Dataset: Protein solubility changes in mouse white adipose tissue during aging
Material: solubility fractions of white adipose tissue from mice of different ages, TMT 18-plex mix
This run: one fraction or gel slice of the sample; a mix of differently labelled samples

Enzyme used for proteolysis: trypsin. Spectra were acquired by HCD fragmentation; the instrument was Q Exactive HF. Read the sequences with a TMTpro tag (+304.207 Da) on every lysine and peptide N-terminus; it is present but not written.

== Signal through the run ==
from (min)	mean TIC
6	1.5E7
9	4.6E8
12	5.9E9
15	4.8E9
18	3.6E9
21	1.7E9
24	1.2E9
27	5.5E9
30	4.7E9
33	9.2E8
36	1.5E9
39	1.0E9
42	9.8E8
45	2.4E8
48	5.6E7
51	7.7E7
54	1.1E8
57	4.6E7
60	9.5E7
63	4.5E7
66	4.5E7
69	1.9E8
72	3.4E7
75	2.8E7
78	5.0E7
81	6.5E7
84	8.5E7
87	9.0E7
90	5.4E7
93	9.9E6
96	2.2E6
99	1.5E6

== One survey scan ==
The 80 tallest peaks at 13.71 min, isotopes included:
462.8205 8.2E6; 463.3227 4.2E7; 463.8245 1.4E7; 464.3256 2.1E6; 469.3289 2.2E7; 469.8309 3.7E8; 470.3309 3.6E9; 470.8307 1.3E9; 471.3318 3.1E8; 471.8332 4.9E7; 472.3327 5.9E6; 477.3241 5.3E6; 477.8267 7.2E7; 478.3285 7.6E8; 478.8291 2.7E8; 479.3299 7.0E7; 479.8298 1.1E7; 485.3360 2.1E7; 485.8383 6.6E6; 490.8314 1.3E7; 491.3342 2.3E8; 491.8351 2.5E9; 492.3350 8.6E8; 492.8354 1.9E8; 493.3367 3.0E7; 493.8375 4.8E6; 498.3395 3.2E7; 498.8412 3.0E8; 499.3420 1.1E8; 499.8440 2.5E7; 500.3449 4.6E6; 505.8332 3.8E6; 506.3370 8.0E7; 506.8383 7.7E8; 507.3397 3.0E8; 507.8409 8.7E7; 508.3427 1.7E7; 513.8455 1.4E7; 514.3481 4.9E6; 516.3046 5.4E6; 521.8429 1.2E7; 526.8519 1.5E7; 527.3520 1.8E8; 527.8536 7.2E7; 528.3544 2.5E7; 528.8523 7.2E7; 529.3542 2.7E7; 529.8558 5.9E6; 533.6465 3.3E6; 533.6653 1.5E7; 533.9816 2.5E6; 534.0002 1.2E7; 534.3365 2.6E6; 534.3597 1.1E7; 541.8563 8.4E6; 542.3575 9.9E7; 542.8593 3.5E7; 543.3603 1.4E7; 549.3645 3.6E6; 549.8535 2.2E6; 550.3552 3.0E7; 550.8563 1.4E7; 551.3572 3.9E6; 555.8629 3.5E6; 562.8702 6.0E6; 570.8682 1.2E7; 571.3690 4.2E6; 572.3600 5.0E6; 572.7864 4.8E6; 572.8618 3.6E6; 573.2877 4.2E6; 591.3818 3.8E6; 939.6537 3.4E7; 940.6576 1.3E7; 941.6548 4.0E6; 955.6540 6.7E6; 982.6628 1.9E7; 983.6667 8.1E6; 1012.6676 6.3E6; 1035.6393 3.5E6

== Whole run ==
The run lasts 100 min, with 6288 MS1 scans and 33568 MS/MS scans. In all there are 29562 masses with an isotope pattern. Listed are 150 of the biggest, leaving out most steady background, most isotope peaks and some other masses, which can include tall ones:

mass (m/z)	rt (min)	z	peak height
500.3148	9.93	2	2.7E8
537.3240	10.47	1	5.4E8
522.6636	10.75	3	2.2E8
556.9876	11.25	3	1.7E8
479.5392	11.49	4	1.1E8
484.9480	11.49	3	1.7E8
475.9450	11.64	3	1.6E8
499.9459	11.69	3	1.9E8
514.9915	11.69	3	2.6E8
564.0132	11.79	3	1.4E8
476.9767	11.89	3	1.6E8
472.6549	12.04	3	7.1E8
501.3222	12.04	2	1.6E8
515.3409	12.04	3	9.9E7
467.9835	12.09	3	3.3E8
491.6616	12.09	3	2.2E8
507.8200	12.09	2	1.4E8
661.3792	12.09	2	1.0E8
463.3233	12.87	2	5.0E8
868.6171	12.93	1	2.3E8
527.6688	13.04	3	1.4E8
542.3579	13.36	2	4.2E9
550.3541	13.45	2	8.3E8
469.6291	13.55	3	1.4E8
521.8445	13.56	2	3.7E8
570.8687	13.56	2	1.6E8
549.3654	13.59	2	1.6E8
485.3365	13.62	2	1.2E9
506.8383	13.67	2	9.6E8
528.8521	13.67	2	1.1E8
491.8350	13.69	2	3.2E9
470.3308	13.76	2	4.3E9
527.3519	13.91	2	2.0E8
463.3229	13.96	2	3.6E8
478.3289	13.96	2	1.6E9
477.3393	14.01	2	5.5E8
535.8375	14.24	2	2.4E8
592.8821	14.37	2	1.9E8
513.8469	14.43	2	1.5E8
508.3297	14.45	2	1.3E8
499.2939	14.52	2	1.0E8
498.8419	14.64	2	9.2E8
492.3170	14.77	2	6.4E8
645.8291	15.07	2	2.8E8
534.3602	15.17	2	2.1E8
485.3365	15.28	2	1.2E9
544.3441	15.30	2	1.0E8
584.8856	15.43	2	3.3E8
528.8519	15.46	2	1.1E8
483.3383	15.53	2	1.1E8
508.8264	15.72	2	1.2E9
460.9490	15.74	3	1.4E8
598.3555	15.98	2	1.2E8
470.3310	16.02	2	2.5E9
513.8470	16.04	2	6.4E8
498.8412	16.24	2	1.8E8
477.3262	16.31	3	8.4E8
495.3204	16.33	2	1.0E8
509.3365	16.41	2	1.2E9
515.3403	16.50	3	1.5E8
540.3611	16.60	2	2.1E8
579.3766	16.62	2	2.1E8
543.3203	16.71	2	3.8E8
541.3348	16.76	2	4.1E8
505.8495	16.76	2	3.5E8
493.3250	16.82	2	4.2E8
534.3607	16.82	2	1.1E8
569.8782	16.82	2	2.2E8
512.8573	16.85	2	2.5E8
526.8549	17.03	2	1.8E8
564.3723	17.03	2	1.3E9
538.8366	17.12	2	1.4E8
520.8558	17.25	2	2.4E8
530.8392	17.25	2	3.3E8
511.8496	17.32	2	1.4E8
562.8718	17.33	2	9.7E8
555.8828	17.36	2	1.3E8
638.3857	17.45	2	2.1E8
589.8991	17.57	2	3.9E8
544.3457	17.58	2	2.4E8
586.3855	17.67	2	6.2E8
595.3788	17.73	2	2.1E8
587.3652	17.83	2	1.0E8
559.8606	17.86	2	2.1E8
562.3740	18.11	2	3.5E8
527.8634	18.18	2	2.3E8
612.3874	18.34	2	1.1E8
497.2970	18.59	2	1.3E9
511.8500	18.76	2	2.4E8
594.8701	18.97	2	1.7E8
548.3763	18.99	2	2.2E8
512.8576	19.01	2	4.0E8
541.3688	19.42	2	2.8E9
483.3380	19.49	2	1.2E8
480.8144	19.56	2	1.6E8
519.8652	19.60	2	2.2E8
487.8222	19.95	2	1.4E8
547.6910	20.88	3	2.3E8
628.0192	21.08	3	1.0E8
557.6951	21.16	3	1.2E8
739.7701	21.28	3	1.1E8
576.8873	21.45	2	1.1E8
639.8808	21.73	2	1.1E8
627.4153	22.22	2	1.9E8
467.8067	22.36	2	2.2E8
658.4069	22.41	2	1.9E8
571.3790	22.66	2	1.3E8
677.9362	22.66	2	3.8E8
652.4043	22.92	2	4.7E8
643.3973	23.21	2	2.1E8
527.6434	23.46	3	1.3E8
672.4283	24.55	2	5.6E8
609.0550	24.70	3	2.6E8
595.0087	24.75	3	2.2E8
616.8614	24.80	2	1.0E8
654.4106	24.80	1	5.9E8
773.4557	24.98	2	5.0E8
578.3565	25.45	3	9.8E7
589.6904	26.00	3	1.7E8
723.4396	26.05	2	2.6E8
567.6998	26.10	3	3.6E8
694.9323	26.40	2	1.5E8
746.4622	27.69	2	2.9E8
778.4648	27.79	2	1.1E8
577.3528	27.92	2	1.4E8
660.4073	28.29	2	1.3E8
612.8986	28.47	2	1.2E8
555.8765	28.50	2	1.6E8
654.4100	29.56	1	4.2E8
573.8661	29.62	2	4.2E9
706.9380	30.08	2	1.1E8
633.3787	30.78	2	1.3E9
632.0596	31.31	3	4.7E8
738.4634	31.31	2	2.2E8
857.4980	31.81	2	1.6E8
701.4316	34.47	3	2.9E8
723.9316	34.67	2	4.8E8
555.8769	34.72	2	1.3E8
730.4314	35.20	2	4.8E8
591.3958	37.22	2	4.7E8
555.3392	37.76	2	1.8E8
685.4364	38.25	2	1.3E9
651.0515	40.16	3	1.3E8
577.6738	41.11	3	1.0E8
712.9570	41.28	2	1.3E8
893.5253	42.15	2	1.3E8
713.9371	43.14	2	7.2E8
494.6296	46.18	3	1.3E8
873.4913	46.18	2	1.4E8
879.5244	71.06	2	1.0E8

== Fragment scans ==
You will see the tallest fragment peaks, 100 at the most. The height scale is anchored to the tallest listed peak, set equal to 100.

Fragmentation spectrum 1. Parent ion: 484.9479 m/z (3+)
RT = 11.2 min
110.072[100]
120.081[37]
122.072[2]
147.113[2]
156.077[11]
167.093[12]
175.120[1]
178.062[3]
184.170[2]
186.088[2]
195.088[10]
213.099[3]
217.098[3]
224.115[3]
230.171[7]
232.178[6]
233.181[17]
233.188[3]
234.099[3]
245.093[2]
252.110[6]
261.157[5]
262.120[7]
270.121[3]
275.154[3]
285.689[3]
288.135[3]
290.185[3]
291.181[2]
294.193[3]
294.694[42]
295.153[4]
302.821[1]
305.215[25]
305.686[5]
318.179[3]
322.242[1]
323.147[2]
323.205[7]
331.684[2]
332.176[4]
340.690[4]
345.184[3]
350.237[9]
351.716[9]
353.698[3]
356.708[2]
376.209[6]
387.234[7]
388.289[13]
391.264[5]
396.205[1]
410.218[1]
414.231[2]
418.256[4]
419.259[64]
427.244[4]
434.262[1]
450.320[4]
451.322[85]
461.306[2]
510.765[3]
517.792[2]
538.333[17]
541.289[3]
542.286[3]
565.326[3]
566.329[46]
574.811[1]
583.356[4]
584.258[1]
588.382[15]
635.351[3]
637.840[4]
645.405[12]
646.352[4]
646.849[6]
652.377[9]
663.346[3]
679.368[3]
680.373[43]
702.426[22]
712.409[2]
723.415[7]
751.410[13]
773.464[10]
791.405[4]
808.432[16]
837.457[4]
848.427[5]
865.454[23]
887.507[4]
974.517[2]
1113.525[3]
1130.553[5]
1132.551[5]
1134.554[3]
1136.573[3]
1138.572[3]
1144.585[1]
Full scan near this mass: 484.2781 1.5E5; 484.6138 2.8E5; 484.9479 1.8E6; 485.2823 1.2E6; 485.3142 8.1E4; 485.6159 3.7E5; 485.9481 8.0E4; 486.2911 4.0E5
Ions assigned:
451.322 → y1+
588.382 → y2+
294.694 → y2++
645.405 → y3+
323.205 → y3++
702.426 → y4+
351.716 → y4++
773.464 → y5+
387.234 → y5++
887.507 → y6+
517.792 → y7++
419.259 → b1+
566.329 → b2+
680.373 → b3+
751.410 → b4+
808.432 → b5+
865.454 → b6+
663.346 → b3-NH3+
791.405 → b5-NH3+
848.427 → b6-NH3+
391.264 → a1+
538.333 → a2+
652.377 → a3+
723.415 → a4+
837.457 → a6+
167.093 → internal-GH-CO
186.088 → internal-NA
195.088 → internal-GH
252.110 → internal-GGH
262.120 → internal-FN
323.147 → internal-AGGH
110.072 → imm H
120.081 → imm F
305.215 → cleaved tag
Proposed peptides:
1. NFNAGGHK - firm

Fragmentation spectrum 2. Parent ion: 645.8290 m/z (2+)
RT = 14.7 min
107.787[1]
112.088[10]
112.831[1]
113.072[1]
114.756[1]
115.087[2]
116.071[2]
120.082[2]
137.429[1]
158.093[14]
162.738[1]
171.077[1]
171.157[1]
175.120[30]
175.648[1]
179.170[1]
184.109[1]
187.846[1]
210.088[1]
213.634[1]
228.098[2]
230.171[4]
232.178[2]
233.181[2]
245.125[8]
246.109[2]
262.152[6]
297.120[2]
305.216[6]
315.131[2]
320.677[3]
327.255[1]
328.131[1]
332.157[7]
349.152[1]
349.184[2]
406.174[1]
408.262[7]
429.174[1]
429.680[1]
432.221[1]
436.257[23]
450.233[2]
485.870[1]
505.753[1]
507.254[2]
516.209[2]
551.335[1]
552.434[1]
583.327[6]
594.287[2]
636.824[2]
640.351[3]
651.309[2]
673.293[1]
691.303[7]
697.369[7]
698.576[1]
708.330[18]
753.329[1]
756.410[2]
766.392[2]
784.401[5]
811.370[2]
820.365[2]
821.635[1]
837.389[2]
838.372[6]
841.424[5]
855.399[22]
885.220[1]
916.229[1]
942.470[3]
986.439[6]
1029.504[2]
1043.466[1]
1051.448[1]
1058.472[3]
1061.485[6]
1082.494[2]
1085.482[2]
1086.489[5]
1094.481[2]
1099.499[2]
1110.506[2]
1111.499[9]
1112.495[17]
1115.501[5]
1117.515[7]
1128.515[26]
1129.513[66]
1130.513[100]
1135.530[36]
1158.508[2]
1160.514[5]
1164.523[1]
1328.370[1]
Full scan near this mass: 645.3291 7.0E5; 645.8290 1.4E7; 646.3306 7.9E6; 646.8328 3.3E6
Ions assigned:
175.120 → y1+
262.152 → y2+
349.184 → y3+
450.233 → y4+
507.254 → y5+
594.287 → y6+
651.309 → y7+
708.330 → y8+
855.399 → y9+
436.257 → b1+
583.327 → b2+
640.351 → b3+
697.369 → b4+
784.401 → b5+
841.424 → b6+
942.470 → b7+
1029.504 → b8+
158.093 → y1-NH3+
245.125 → y2-NH3+
332.157 → y3-NH3+
432.221 → y4-H2O+
691.303 → y8-NH3+
837.389 → y9-H2O+
838.372 → y9-NH3+
766.392 → b5-H2O+
408.262 → a1+
756.410 → a5+
636.824 → precursor-H2O++
228.098 → internal-SGT-H2O
246.109 → internal-SGT
349.152 → internal-FGGS
112.088 → imm R-NH3
120.082 → imm F
305.216 → cleaved tag
Proposed peptides:
1. MFGGSGTSSR - firm

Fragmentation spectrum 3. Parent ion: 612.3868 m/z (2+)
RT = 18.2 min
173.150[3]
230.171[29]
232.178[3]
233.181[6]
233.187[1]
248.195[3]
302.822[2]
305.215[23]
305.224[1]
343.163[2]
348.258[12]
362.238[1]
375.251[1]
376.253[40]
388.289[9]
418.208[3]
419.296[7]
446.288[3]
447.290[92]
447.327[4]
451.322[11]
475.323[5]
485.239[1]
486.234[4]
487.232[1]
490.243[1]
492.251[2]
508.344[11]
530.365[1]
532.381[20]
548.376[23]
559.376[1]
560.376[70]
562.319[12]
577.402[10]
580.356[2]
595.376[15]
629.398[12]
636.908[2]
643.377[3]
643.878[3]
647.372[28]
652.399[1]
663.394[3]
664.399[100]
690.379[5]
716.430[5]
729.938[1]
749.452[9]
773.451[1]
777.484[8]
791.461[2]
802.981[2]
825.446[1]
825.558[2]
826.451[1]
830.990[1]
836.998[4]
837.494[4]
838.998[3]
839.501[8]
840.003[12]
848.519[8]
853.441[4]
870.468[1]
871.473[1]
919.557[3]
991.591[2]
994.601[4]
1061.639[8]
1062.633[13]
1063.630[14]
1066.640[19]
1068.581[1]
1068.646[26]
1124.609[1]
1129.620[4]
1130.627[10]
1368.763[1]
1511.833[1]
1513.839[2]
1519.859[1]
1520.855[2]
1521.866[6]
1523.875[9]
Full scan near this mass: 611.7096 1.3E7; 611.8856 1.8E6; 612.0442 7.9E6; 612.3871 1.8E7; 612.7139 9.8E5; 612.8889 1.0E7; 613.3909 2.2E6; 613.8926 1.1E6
Ions assigned:
451.322 → y1+
508.344 → y2+
595.376 → y3+
652.399 → y4+
749.452 → y5+
362.238 → b1+
475.323 → b2+
629.398 → b4+
716.430 → b5+
773.451 → b6+
447.327 → a2+
305.215 → cleaved tag
Proposed peptides:
1. GLPGSGK - good

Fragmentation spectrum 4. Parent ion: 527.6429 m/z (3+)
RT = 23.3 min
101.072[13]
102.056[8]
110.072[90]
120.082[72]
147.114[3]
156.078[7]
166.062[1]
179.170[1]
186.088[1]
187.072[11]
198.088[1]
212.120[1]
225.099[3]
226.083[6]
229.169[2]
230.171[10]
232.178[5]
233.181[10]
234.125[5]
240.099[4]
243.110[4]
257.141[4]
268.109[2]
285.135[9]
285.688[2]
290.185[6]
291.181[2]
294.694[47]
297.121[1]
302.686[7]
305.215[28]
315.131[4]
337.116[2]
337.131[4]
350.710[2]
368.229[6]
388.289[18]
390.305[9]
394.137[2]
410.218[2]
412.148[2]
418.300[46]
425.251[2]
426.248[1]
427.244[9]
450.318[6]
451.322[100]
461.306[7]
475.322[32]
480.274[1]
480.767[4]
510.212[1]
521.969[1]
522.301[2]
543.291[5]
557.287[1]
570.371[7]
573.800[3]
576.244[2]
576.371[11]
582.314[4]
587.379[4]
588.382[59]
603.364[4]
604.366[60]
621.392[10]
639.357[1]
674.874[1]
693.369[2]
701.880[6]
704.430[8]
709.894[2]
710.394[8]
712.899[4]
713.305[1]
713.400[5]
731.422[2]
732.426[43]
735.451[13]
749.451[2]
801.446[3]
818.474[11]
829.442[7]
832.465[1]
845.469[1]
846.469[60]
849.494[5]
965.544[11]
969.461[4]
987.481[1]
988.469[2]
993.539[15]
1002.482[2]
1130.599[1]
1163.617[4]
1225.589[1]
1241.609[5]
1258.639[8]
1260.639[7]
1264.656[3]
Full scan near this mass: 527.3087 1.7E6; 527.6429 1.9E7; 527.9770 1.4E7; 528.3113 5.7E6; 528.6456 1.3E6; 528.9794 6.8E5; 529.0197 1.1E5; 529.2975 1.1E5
Ions assigned:
451.322 → y1+
588.382 → y2+
294.694 → y2++
735.451 → y3+
368.229 → y3++
849.494 → y4+
425.251 → y4++
1163.617 → y7+
582.314 → y7++
418.300 → b1+
475.322 → b2+
604.366 → b3+
732.426 → b4+
846.469 → b5+
993.539 → b6+
1130.599 → b7+
570.371 → y2-H2O+
832.465 → y4-NH3+
480.767 → y5-NH3++
573.800 → y7-NH3++
829.442 → b5-NH3+
557.287 → b7-NH3++
390.305 → a1+
576.371 → a3+
704.430 → a4+
818.474 → a5+
965.544 → a6+
521.969 → precursor-NH3+++
187.072 → internal-GE
243.110 → internal-QN
257.141 → internal-FH-CO
285.135 → internal-FH
297.121 → internal-GEQ-H2O
315.131 → internal-GEQ
101.072 → imm Q
102.056 → imm E
110.072 → imm H
120.082 → imm F
305.215 → cleaved tag
522.301 → precursor-NH3+++ M+1
Proposed peptides:
1. LGEQNFHK - firm

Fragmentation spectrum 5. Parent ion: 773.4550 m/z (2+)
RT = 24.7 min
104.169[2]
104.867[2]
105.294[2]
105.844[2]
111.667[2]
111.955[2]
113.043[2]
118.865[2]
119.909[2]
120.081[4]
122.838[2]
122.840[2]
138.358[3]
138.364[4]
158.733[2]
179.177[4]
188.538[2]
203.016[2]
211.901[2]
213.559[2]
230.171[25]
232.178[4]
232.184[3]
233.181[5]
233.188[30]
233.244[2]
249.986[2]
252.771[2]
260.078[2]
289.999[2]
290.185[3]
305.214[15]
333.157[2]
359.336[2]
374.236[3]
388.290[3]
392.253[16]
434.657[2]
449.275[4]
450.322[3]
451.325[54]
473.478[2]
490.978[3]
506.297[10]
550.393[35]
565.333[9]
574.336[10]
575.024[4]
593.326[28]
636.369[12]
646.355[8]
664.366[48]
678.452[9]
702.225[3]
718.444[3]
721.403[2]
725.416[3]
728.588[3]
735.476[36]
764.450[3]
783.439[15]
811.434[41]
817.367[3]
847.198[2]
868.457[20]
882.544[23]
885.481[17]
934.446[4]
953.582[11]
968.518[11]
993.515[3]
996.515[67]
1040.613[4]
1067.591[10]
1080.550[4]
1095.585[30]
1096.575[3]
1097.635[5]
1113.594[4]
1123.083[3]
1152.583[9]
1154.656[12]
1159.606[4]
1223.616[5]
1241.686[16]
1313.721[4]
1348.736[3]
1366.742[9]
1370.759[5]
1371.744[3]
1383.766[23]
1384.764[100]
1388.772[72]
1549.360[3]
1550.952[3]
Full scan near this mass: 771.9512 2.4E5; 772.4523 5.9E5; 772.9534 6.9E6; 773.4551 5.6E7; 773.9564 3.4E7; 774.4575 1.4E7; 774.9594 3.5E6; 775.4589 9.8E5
Ions assigned:
451.325 → y1+
550.393 → y2+
678.452 → y3+
735.476 → y4+
882.544 → y5+
953.582 → y6+
1040.613 → y7+
1097.635 → y8+
1154.656 → y9+
392.253 → b1+
449.275 → b2+
506.297 → b3+
593.326 → b4+
664.366 → b5+
811.434 → b6+
868.457 → b7+
996.515 → b8+
1095.585 → b9+
718.444 → y4-NH3+
646.355 → b5-H2O+
565.333 → a4+
636.369 → a5+
783.439 → a6+
968.518 → a8+
1067.591 → a9+
764.450 → precursor-H2O++
333.157 → internal-FGQ
120.081 → imm F
Proposed peptides:
1. SGGSAFGQVK - firm

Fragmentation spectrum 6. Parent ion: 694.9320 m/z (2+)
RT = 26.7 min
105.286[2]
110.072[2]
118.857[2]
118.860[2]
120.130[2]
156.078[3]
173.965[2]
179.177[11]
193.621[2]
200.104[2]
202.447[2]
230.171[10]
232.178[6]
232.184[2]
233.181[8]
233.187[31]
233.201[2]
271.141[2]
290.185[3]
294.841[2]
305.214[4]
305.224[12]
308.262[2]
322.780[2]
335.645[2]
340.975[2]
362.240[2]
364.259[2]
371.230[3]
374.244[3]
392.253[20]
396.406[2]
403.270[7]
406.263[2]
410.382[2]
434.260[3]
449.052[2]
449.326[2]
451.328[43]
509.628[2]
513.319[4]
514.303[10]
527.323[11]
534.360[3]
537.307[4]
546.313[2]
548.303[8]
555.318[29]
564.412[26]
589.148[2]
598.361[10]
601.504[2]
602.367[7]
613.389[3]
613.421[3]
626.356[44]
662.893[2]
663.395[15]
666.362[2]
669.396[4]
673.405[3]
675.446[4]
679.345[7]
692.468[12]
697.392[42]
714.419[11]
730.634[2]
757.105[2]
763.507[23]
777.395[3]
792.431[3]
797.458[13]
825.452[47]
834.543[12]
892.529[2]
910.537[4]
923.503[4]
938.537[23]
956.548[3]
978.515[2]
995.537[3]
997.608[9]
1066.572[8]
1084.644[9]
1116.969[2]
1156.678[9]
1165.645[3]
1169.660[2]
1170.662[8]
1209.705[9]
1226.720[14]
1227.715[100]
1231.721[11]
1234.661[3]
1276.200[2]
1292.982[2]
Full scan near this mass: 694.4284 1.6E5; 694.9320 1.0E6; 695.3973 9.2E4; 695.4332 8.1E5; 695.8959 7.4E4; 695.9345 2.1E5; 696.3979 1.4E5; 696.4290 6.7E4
Ions assigned:
451.328 → y1+
564.412 → y2+
692.468 → y3+
763.507 → y4+
834.543 → y5+
997.608 → y6+
392.253 → b1+
555.318 → b2+
626.356 → b3+
697.392 → b4+
825.452 → b5+
938.537 → b6+
675.446 → y3-NH3+
537.307 → b2-H2O+
364.259 → a1+
527.323 → a2+
598.361 → a3+
669.396 → a4+
797.458 → a5+
910.537 → a6+
200.104 → internal-AQ
271.141 → internal-AAQ
Proposed peptides:
1. SYAAQLK - good

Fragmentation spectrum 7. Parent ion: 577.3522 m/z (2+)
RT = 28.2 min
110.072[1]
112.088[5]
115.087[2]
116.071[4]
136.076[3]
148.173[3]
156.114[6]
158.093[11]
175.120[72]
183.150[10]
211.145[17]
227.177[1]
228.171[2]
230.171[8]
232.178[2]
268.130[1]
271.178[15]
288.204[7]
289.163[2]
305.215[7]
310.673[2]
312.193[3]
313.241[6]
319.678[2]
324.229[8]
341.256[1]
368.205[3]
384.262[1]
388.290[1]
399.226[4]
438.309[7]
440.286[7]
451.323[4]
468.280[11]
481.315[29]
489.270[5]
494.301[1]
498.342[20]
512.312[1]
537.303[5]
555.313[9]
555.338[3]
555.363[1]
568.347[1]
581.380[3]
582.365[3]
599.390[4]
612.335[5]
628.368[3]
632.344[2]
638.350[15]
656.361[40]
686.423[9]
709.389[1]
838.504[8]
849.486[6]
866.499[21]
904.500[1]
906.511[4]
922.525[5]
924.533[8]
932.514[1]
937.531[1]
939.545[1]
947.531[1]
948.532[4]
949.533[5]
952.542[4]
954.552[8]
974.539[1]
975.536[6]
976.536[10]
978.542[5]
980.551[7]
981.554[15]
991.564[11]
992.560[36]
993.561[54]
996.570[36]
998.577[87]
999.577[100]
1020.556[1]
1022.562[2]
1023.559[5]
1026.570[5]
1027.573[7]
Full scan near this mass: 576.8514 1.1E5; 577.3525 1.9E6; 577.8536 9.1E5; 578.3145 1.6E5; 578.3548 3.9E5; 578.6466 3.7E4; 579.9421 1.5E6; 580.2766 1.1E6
Ions assigned:
175.120 → y1+
288.204 → y2+
498.342 → y4+
599.390 → y5+
686.423 → y6+
468.280 → b1+
555.313 → b2+
656.361 → b3+
866.499 → b5+
158.093 → y1-NH3+
271.178 → y2-NH3+
384.262 → y3-NH3+
481.315 → y4-NH3+
581.380 → y5-H2O+
582.365 → y5-NH3+
537.303 → b2-H2O+
638.350 → b3-H2O+
440.286 → a1+
628.368 → a3+
838.504 → a5+
568.347 → precursor-H2O++
312.193 → internal-TPL
324.229 → internal-PLI
399.226 → internal-STPL
112.088 → imm R-NH3
136.076 → imm Y
305.215 → cleaved tag
Proposed peptides:
1. YSTPLIR - good

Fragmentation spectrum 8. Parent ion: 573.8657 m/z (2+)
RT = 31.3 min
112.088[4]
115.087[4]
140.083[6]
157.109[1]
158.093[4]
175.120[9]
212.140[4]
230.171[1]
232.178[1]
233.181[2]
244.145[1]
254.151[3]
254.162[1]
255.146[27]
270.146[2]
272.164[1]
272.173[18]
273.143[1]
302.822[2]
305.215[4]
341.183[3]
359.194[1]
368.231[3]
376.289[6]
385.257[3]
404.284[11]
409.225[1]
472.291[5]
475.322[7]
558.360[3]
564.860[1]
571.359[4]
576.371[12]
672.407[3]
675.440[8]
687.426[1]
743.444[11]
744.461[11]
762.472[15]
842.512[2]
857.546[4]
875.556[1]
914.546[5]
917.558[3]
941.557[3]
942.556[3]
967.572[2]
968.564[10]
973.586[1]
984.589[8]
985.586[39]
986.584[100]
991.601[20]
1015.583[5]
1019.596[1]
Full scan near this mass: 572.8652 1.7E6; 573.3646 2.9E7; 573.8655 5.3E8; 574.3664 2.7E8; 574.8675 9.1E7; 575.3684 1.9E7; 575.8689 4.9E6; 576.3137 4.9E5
Ions assigned:
175.120 → y1+
272.173 → y2+
385.257 → y3+
472.291 → y4+
571.359 → y5+
672.407 → y6+
743.444 → y7+
404.284 → b1+
475.322 → b2+
576.371 → b3+
675.440 → b4+
762.472 → b5+
875.556 → b6+
157.109 → y1-H2O+
158.093 → y1-NH3+
254.162 → y2-H2O+
255.146 → y2-NH3+
368.231 → y3-NH3+
558.360 → b3-H2O+
744.461 → b5-H2O+
857.546 → b6-H2O+
376.289 → a1+
564.860 → precursor-H2O++
254.151 → internal-ATV-H2O
272.164 → internal-ATV
359.194 → internal-ATVS
112.088 → imm R-NH3
305.215 → cleaved tag
Proposed peptides:
1. VATVSLPR - firm

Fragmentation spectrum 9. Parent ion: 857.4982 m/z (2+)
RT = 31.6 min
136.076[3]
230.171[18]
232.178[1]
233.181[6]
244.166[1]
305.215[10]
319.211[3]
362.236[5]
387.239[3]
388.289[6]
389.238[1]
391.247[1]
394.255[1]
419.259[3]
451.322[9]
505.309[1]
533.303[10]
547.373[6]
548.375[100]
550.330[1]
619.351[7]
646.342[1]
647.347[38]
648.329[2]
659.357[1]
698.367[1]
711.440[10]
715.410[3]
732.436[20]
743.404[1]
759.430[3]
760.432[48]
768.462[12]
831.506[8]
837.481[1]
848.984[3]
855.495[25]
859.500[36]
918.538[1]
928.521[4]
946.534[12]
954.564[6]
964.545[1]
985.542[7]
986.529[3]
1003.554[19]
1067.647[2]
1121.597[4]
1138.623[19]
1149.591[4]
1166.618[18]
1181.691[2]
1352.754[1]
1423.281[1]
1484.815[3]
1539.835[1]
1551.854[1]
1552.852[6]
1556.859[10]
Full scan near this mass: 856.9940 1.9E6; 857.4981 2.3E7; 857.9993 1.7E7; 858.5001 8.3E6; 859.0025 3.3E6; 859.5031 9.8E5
Ions assigned:
451.322 → y1+
548.375 → y2+
711.440 → y3+
768.462 → y4+
855.495 → y5+
954.564 → y6+
1067.647 → y7+
1181.691 → y8+
1352.754 → y10+
362.236 → b1+
419.259 → b2+
533.303 → b3+
647.347 → b4+
760.432 → b5+
859.500 → b6+
946.534 → b7+
1003.554 → b8+
1166.618 → b9+
837.481 → y5-H2O+
743.404 → b5-NH3+
928.521 → b7-H2O+
985.542 → b8-H2O+
986.529 → b8-NH3+
1149.591 → b9-NH3+
505.309 → a3+
619.351 → a4+
732.436 → a5+
831.506 → a6+
918.538 → a7+
1138.623 → a9+
848.984 → precursor-NH3++
136.076 → imm Y
305.215 → cleaved tag
Proposed peptides:
1. GGNNLVSGYPK - firm

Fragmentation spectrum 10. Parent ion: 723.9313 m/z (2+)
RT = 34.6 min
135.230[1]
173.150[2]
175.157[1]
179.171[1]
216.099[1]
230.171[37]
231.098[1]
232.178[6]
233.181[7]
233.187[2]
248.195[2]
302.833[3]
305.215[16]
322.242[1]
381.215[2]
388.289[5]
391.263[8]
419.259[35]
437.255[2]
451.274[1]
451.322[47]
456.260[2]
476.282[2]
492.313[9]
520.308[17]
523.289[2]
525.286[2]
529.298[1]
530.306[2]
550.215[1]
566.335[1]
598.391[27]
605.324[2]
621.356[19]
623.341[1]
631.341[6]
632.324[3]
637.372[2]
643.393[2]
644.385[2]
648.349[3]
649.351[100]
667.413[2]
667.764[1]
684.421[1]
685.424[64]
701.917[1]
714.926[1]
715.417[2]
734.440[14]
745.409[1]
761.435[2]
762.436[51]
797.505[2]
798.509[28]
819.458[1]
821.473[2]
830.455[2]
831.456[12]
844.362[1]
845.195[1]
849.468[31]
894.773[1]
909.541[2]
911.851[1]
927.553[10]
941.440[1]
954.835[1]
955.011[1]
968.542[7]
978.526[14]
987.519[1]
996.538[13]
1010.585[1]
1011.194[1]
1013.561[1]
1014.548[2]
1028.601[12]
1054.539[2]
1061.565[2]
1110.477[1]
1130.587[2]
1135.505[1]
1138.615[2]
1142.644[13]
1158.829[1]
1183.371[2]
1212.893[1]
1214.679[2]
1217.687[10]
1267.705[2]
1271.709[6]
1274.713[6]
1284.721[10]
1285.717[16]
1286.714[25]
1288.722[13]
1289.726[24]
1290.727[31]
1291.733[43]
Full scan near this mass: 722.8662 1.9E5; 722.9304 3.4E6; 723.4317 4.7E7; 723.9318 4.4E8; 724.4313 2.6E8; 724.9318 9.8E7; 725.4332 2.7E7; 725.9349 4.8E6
Ions assigned:
451.322 → y1+
598.391 → y2+
685.424 → y3+
798.509 → y4+
927.553 → y5+
1028.601 → y6+
419.259 → b1+
520.308 → b2+
649.351 → b3+
762.436 → b4+
849.468 → b5+
996.538 → b6+
667.413 → y3-H2O+
909.541 → y5-H2O+
1010.585 → y6-H2O+
631.341 → b3-H2O+
632.324 → b3-NH3+
745.409 → b4-NH3+
831.456 → b5-H2O+
978.526 → b6-H2O+
391.263 → a1+
492.313 → a2+
621.356 → a3+
734.440 → a4+
821.473 → a5+
968.542 → a6+
714.926 → precursor-H2O++
715.417 → precursor-NH3++
231.098 → internal-TE
305.215 → cleaved tag
Proposed peptides:
1. NTEISFK - firm

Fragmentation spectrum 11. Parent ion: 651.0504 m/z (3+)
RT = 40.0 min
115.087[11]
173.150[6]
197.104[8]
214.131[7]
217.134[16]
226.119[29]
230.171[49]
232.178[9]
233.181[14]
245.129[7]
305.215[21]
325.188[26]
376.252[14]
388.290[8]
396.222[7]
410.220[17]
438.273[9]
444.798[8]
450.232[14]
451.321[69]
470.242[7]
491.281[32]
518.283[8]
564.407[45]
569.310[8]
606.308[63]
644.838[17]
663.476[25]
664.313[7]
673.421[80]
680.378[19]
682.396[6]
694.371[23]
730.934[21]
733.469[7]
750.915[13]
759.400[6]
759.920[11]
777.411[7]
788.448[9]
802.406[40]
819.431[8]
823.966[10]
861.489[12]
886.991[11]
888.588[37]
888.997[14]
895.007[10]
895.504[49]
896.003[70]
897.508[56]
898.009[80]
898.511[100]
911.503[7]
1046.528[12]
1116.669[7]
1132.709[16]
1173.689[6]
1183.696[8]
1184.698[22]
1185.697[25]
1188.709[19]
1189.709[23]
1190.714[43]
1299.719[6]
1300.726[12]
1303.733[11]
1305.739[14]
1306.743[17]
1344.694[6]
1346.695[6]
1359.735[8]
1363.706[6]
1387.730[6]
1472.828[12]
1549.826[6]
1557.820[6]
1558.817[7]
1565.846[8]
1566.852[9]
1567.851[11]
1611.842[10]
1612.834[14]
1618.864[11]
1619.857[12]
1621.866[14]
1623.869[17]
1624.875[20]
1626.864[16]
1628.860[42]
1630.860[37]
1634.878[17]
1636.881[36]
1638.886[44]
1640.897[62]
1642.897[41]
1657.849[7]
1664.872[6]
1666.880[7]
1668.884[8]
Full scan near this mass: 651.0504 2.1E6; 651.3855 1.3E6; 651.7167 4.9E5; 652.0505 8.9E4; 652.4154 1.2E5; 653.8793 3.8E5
Ions assigned:
451.321 → y1+
564.407 → y2+
663.476 → y3+
888.588 → y5+
444.798 → y5++
1132.709 → y7+
673.421 → y9++
730.934 → y10++
788.448 → y11++
376.252 → b1+
491.281 → b2+
606.308 → b3+
819.431 → b5+
410.220 → b5++
644.838 → b9++
1387.730 → b10+
694.371 → b10++
750.915 → b11++
802.406 → b5-NH3+
450.232 → b6-NH3++
1046.528 → b7-NH3+
1359.735 → a10+
325.188 → internal-PQV
438.273 → internal-PQVI
470.242 → internal-PFPQ
569.310 → internal-PFPQV
682.396 → internal-PFPQVI
305.215 → cleaved tag
Proposed peptides:
1. ADDGRPFPQVIK - firm

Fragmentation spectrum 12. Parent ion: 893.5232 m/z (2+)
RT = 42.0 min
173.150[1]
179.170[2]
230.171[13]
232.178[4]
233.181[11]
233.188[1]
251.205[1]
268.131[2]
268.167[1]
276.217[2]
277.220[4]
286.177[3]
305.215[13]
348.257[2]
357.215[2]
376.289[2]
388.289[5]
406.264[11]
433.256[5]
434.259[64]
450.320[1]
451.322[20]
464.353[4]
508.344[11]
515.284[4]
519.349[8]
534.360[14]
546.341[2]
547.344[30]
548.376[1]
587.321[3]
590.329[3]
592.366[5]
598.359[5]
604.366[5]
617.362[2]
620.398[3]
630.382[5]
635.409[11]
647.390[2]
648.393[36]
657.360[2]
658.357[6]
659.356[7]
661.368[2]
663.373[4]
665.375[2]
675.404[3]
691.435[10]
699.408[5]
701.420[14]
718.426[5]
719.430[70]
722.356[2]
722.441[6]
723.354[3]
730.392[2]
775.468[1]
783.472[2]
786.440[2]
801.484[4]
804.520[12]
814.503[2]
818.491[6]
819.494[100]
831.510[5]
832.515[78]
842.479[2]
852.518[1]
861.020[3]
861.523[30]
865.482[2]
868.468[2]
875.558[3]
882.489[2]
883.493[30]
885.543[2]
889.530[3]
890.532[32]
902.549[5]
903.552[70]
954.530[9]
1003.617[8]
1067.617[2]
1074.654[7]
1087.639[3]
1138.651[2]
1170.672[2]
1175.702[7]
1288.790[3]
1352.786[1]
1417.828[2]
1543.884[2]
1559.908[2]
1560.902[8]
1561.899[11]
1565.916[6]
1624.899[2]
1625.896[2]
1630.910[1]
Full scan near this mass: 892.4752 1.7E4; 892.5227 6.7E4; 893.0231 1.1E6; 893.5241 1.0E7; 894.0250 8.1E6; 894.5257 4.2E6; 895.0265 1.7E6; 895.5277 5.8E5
Ions assigned:
451.322 → y1+
598.359 → y2+
699.408 → y3+
786.440 → y4+
883.493 → y5+
954.530 → y6+
1067.617 → y7+
1138.651 → y8+
1352.786 → y10+
434.259 → b1+
547.344 → b2+
648.393 → b3+
719.430 → b4+
832.515 → b5+
903.552 → b6+
1087.639 → b8+
534.360 → y2-CH4SO+
635.409 → y3-CH4SO+
722.441 → y4-CH4SO+
819.494 → y5-CH4SO+
865.482 → y5-H2O+
890.532 → y6-CH4SO+
1003.617 → y7-CH4SO+
1074.654 → y8-CH4SO+
1175.702 → y9-CH4SO+
1288.790 → y10-CH4SO+
630.382 → b3-H2O+
701.420 → b4-H2O+
814.503 → b5-H2O+
885.543 → b6-H2O+
1170.672 → b9-H2O+
406.264 → a1+
519.349 → a2+
620.398 → a3+
691.435 → a4+
804.520 → a5+
875.558 → a6+
861.523 → precursor-CH4SO++
268.167 → internal-ITA-H2O
286.177 → internal-ITA
357.215 → internal-TALA
305.215 → cleaved tag
Proposed peptides:
1. EITALAPSTM[+15.9949]K - firm

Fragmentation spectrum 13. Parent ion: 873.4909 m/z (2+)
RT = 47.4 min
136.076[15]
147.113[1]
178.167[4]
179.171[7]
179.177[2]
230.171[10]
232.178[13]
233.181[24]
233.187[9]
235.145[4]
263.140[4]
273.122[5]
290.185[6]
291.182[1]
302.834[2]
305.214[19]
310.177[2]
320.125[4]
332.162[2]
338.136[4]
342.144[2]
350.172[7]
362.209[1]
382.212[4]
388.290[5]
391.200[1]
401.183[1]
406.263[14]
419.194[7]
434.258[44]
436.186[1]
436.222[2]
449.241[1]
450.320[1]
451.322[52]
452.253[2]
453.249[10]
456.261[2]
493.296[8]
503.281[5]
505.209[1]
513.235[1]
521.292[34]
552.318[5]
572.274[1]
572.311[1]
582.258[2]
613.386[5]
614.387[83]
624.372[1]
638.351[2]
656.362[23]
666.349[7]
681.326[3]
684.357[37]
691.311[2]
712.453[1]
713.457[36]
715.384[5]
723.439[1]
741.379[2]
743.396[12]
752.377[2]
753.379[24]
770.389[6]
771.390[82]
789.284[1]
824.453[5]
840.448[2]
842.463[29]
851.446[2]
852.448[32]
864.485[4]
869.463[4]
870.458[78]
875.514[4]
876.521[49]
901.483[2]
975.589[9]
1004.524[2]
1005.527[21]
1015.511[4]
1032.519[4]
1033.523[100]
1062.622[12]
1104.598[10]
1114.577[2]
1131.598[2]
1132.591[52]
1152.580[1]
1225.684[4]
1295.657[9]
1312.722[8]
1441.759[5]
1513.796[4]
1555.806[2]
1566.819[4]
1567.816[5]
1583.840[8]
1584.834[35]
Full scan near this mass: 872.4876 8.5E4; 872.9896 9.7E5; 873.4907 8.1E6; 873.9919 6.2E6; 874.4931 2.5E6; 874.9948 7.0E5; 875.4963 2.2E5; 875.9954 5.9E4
Ions assigned:
451.322 → y1+
614.387 → y2+
713.457 → y3+
876.521 → y4+
975.589 → y5+
1062.622 → y6+
1225.684 → y7+
1312.722 → y8+
434.258 → b1+
521.292 → b2+
684.357 → b3+
771.390 → b4+
870.458 → b5+
1033.523 → b6+
1132.591 → b7+
1295.657 → b8+
503.281 → b2-H2O+
666.349 → b3-H2O+
753.379 → b4-H2O+
852.448 → b5-H2O+
1015.511 → b6-H2O+
1114.577 → b7-H2O+
406.263 → a1+
493.296 → a2+
656.362 → a3+
743.396 → a4+
842.463 → a5+
1005.527 → a6+
1104.598 → a7+
864.485 → precursor-H2O++
235.145 → internal-VY-CO
263.140 → internal-VY
320.125 → internal-SYS-H2O
332.162 → internal-YSV-H2O
338.136 → internal-SYS
350.172 → internal-YSV
362.209 → internal-VYV
449.241 → internal-SVYV
513.235 → internal-YSVY
136.076 → imm Y
305.214 → cleaved tag
Proposed peptides:
1. ESYSVYVYK - firm

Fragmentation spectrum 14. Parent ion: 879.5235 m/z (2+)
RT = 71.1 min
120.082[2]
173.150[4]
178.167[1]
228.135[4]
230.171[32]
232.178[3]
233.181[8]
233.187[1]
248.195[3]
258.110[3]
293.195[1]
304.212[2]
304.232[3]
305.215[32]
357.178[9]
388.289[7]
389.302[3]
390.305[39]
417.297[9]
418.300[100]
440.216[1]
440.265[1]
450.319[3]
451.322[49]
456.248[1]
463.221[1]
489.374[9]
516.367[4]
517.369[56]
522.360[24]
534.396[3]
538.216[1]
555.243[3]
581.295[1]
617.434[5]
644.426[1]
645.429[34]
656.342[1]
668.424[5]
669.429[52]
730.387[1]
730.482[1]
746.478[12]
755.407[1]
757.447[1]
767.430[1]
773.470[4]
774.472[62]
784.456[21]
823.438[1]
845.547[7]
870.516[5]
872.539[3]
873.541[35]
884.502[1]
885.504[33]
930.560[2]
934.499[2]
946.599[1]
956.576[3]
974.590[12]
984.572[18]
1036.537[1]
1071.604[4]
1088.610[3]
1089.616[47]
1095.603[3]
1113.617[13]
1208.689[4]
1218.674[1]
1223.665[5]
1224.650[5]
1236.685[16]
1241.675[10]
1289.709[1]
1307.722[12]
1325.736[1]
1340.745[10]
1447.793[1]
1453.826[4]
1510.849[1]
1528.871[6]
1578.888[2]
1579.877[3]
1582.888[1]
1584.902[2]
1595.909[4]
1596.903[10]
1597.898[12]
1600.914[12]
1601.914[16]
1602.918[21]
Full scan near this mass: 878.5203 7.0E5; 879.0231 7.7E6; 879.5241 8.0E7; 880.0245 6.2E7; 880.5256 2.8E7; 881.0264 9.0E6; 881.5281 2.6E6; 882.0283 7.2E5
Ions assigned:
451.322 → y1+
522.360 → y2+
669.429 → y3+
784.456 → y4+
885.504 → y5+
984.572 → y6+
1113.617 → y7+
1241.675 → y8+
1340.745 → y9+
418.300 → b1+
517.369 → b2+
645.429 → b3+
774.472 → b4+
873.541 → b5+
974.590 → b6+
1089.616 → b7+
1236.685 → b8+
1307.722 → b9+
767.430 → y4-NH3+
1095.603 → y7-H2O+
1223.665 → y8-H2O+
1224.650 → y8-NH3+
757.447 → b4-NH3+
956.576 → b6-H2O+
1071.604 → b7-H2O+
1218.674 → b8-H2O+
1289.709 → b9-H2O+
390.305 → a1+
489.374 → a2+
617.434 → a3+
746.478 → a4+
845.547 → a5+
946.599 → a6+
1208.689 → a8+
870.516 → precursor-H2O++
228.135 → internal-VQ
258.110 → internal-QE
357.178 → internal-VQE
456.248 → internal-VQEV
463.221 → internal-VTDF
120.082 → imm F
305.215 → cleaved tag
Proposed peptides:
1. LVQEVTDFAK - firm

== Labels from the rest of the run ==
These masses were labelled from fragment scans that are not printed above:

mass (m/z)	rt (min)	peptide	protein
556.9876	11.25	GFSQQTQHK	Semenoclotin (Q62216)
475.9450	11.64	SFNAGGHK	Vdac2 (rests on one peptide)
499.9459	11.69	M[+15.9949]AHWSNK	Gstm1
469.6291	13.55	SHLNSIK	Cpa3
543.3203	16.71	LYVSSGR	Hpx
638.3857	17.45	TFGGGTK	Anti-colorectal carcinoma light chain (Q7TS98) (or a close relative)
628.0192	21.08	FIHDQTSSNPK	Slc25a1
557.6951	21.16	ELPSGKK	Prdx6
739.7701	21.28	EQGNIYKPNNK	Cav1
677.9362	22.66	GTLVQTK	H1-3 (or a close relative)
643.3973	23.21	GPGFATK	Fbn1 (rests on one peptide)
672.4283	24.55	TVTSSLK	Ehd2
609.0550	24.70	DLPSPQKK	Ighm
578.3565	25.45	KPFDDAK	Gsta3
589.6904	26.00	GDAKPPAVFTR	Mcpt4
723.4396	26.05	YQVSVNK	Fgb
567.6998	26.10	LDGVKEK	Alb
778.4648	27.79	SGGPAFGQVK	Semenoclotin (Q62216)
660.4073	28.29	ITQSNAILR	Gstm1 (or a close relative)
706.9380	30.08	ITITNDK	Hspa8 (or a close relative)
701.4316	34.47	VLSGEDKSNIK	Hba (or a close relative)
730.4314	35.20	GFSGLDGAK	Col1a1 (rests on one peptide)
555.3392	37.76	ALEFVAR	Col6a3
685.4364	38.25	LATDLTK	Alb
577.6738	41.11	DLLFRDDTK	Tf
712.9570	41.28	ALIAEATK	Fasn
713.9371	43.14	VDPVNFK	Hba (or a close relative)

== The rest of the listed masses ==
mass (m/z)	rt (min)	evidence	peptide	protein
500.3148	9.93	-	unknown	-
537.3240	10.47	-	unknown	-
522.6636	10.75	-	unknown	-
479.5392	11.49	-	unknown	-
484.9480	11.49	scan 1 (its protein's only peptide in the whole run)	NFNAGGHK	Vdac3 (rests on one peptide)
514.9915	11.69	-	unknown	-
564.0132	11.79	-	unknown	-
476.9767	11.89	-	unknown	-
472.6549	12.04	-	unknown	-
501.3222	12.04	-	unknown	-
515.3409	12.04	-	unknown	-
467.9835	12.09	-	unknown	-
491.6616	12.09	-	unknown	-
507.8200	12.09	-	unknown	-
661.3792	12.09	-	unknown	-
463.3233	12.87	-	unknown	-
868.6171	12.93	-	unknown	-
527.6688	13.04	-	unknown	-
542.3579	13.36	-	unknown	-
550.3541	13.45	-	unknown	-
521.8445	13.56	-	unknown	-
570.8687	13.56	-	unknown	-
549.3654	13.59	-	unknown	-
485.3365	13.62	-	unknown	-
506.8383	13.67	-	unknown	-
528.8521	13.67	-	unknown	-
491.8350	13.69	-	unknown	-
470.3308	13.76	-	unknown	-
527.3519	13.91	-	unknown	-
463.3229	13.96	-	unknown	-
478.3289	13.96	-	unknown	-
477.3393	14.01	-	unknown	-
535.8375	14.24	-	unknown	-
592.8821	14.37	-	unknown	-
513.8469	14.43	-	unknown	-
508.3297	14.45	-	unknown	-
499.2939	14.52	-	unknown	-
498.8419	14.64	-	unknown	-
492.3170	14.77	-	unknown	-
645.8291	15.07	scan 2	MFGGSGTSSR	Vim
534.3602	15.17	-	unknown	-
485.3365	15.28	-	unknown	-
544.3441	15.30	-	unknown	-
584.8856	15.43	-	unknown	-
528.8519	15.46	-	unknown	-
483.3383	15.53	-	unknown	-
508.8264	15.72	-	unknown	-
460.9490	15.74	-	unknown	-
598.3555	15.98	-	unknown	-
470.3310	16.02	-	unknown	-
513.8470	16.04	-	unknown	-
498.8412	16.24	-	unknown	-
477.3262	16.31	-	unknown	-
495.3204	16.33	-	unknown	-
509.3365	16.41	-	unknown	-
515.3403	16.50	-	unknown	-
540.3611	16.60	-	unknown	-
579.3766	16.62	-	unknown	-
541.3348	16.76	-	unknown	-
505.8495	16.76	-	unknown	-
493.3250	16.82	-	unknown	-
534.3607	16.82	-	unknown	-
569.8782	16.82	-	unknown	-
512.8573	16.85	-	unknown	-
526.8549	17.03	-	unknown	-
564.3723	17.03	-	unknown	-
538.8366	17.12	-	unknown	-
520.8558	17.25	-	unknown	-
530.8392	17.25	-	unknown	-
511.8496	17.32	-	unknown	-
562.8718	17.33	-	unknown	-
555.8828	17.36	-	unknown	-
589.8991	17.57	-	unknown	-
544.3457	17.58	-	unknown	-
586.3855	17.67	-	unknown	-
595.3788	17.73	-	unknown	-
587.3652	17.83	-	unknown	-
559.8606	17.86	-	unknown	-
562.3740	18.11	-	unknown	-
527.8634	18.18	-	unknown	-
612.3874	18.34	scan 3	GLPGSGK	Hnrnpul2 (or a close relative)
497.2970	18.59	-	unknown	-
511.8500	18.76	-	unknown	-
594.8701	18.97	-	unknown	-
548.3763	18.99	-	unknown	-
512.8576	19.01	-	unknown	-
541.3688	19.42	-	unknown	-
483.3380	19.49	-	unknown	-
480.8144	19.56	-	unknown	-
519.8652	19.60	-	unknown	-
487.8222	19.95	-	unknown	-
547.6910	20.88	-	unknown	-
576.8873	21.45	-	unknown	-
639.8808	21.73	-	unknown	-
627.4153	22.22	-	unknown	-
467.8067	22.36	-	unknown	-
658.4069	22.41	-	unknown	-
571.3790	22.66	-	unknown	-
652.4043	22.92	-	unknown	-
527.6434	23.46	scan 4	LGEQNFHK	Col6a2
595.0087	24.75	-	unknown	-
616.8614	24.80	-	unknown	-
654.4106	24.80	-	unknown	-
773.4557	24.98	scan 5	SGGSAFGQVK	Semenoclotin (Q62216)
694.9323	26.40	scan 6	SYAAQLK	Svs3a
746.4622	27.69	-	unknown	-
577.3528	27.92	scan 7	YSTPLIR	Aoc3
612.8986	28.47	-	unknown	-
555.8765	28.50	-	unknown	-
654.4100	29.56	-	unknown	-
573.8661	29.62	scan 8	VATVSLPR	Trypsin (P00761) of Sus scrofa, a contaminant
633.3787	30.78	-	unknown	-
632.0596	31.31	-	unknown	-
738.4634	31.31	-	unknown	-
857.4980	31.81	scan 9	GGNNLVSGYPK	Hpx
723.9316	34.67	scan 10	NTEISFK	Fabp4 (or a close relative)
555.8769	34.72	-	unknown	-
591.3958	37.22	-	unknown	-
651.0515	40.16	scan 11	ADDGRPFPQVIK	Aldoa
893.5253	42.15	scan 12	EITALAPSTM[+15.9949]K	Actg1 (or a close relative)
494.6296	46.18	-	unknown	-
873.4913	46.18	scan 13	ESYSVYVYK	H2bc4 (or a close relative)
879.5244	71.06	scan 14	LVQEVTDFAK	Alb

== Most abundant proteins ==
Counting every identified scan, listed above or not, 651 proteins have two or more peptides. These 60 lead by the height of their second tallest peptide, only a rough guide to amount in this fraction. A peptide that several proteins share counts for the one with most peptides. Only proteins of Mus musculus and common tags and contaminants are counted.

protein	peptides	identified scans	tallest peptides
Albumin (Alb, P07724)	9	155	1.3E9 3.6E8 1.0E8
Hemoglobin subunit alpha (Hba, P01942)	3	44	7.2E8 2.9E8 3.5E5
Semenoclotin (Q62216)	5	23	5.0E8 1.7E8 1.1E8
Hemopexin (Hpx, Q91X72)	7	48	3.8E8 1.6E8 8.6E7
Glutathione S-transferase Mu 1 (Gstm1, P10649)	5	29	1.9E8 1.3E8 5.0E7
Fatty acid synthase (Fasn, P19096)	15	68	1.3E8 8.4E7 6.2E7
Complement C3 (C3, P01027)	10	36	8.7E7 8.2E7 6.9E7
Heat shock cognate 71 kDa protein (Hspa8, P63017)	7	44	1.1E8 7.0E7 2.5E6
Amine oxidase [copper-containing] 3 (Aoc3, O70423)	5	34	1.4E8 6.6E7 4.3E7
Actin, cytoplasmic 2 (Actg1, P63260) (or a close relative)	6	30	1.3E8 6.6E7 3.3E6
Talin-1 (Tln1, P26039)	14	36	5.9E7 5.3E7 2.0E7
Unconventional myosin-Ic (Myo1c, Q9WTI7)	5	22	4.5E7 3.8E7 2.4E7
Collagen alpha-3(VI) chain (Col6a3, E9PWQ3)	8	29	1.8E8 3.4E7 2.9E7
Glyceraldehyde-3-phosphate dehydrogenase (Gapdh, P16858)	3	20	1.3E8 3.0E7 2.0E7
Laminin subunit beta-2 (Lamb2, Q61292)	11	27	4.2E7 2.9E7 3.1E6
Ubiquitin-like modifier-activating enzyme 1 (Uba1, Q02053)	3	7	4.4E7 2.9E7 1.6E7
Trypsin (P00761, Sus scrofa), a common contaminant	4	52	4.2E9 2.8E7 4.7E6
Hormone-sensitive lipase (Lipe, P54310)	5	28	3.3E7 2.8E7 1.2E7
Prolargin (Prelp, Q9JK53)	4	24	8.8E7 2.8E7 1.6E6
Fructose-bisphosphate aldolase A (Aldoa, P05064)	7	29	1.3E8 2.5E7 2.2E7
Myosin-9 (Myh9, Q8VDD5)	6	14	3.1E7 2.4E7 1.0E7
Asporin (Aspn, Q99MQ4)	3	13	2.2E7 2.1E7 1.8E6
Immunoglobulin heavy constant mu (Ighm, P01872)	3	10	2.6E8 2.1E7 6.0E4
Tricarboxylate transport protein, mitochondrial (Slc25a1, Q8JZU2)	2	5	1.0E8 2.1E7
ADP/ATP translocase 2 (Slc25a5, P51881) (or a close relative)	3	14	2.9E7 2.0E7 3.1E6
Filamin-A (Flna, Q8BTM8)	10	22	8.6E7 1.9E7 6.2E6
Plasminogen (Plg, P20918)	4	11	5.5E7 1.9E7 1.7E7
Caveolin-1 (Cav1, P49817)	2	12	1.1E8 1.8E7
Fatty acid-binding protein, adipocyte (Fabp4, P04117)	3	35	4.8E8 1.7E7 2.7E6
Transaldolase (Taldo1, Q93092)	4	13	5.1E7 1.7E7 8.0E5
Annexin A2 (Anxa2, P07356)	2	5	7.2E7 1.7E7
Vimentin (Vim, P20152)	3	41	2.8E8 1.6E7 7.5E5
Ras-related protein Rab-1B (Rab1b, Q9D1G1)	2	15	5.7E7 1.6E7
Anti-colorectal carcinoma light chain (Q7TS98)	4	12	2.1E8 1.6E7 1.3E5
Fibrinogen beta chain (Fgb, Q8K0E8)	3	8	2.6E8 1.6E7 4.9E6
Glucose-6-phosphate isomerase (Gpi, P06745)	3	6	5.2E7 1.6E7 2.8E5
Collagen alpha-5(VI) chain (Col6a5, A6H584)	12	32	3.2E7 1.5E7 1.9E6
Ubiquitin-ribosomal protein eS31 fusion protein (Rps27a, P62983)	2	9	1.0E8 1.5E7
Basement membrane-specific heparan sulfate proteoglycan core protein (Hspg2, E9PZ16)	8	31	9.6E7 1.4E7 8.1E6
Spectrin beta chain, non-erythrocytic 1 (Sptbn1, Q62261)	12	22	2.8E7 1.4E7 1.0E7
Antithrombin-III (Serpinc1, P32261)	2	10	2.8E7 1.3E7
Alpha-2-antiplasmin (Serpinf2, Q61247)	3	7	3.8E7 1.3E7 2.7E6
Caveolae-associated protein 2 (Cavin2, Q63918)	3	7	5.9E7 1.3E7 6.5E5
ATP synthase F(1) complex subunit alpha, mitochondrial (Atp5f1a, Q03265)	4	47	1.3E7 1.2E7 8.7E6
Myosin-11 (Myh11, O08638)	17	42	5.4E7 1.2E7 1.2E7
Elongation factor 2 (Eef2, P58252)	7	26	1.5E7 1.2E7 6.2E6
Alpha-1-antitrypsin 1-5 (Serpina1e, Q00898)	3	21	5.3E7 1.2E7 5.1E4
Dimethylaniline monooxygenase [N-oxide-forming] 2 (Fmo2, Q8K2I3)	4	10	1.9E7 1.2E7 8.6E6
Nucleophosmin (Npm1, Q61937)	2	5	1.7E7 1.2E7
T-complex protein 1 subunit theta (Cct8, P42932)	5	13	1.7E7 1.1E7 2.5E6
Stress-70 protein, mitochondrial (Hspa9, P38647)	5	12	1.7E7 1.1E7 6.5E5
Fibronectin (Fn1, P11276)	6	11	2.4E7 1.1E7 9.5E6
Malate dehydrogenase, mitochondrial (Mdh2, P08249)	4	8	4.7E7 1.1E7 1.7E6
3-ketoacyl-CoA thiolase, mitochondrial (Acaa2, Q8BWT1)	2	5	7.2E7 1.1E7
Enoyl-CoA hydratase, mitochondrial (Echs1, Q8BH95)	3	8	1.8E7 1.0E7 7.9E5
UDP-glucuronosyltransferase 1A7 (Ugt1a7, Q6ZQM8) (or a close relative)	3	7	2.9E7 1.0E7 5.4E5
Large ribosomal subunit protein eL33 (Rpl35a, O55142)	2	3	3.5E7 1.0E7
AHNAK nucleoprotein (Ahnak, E9Q616)	36	90	1.1E7 9.8E6 7.9E6
ATP synthase peripheral stalk subunit b, mitochondrial (Atp5pb, Q9CQQ7)	2	7	3.9E7 9.8E6
Band 4.1-like protein 2 (Epb41l2, O70318)	5	17	2.4E7 9.2E6 1.6E5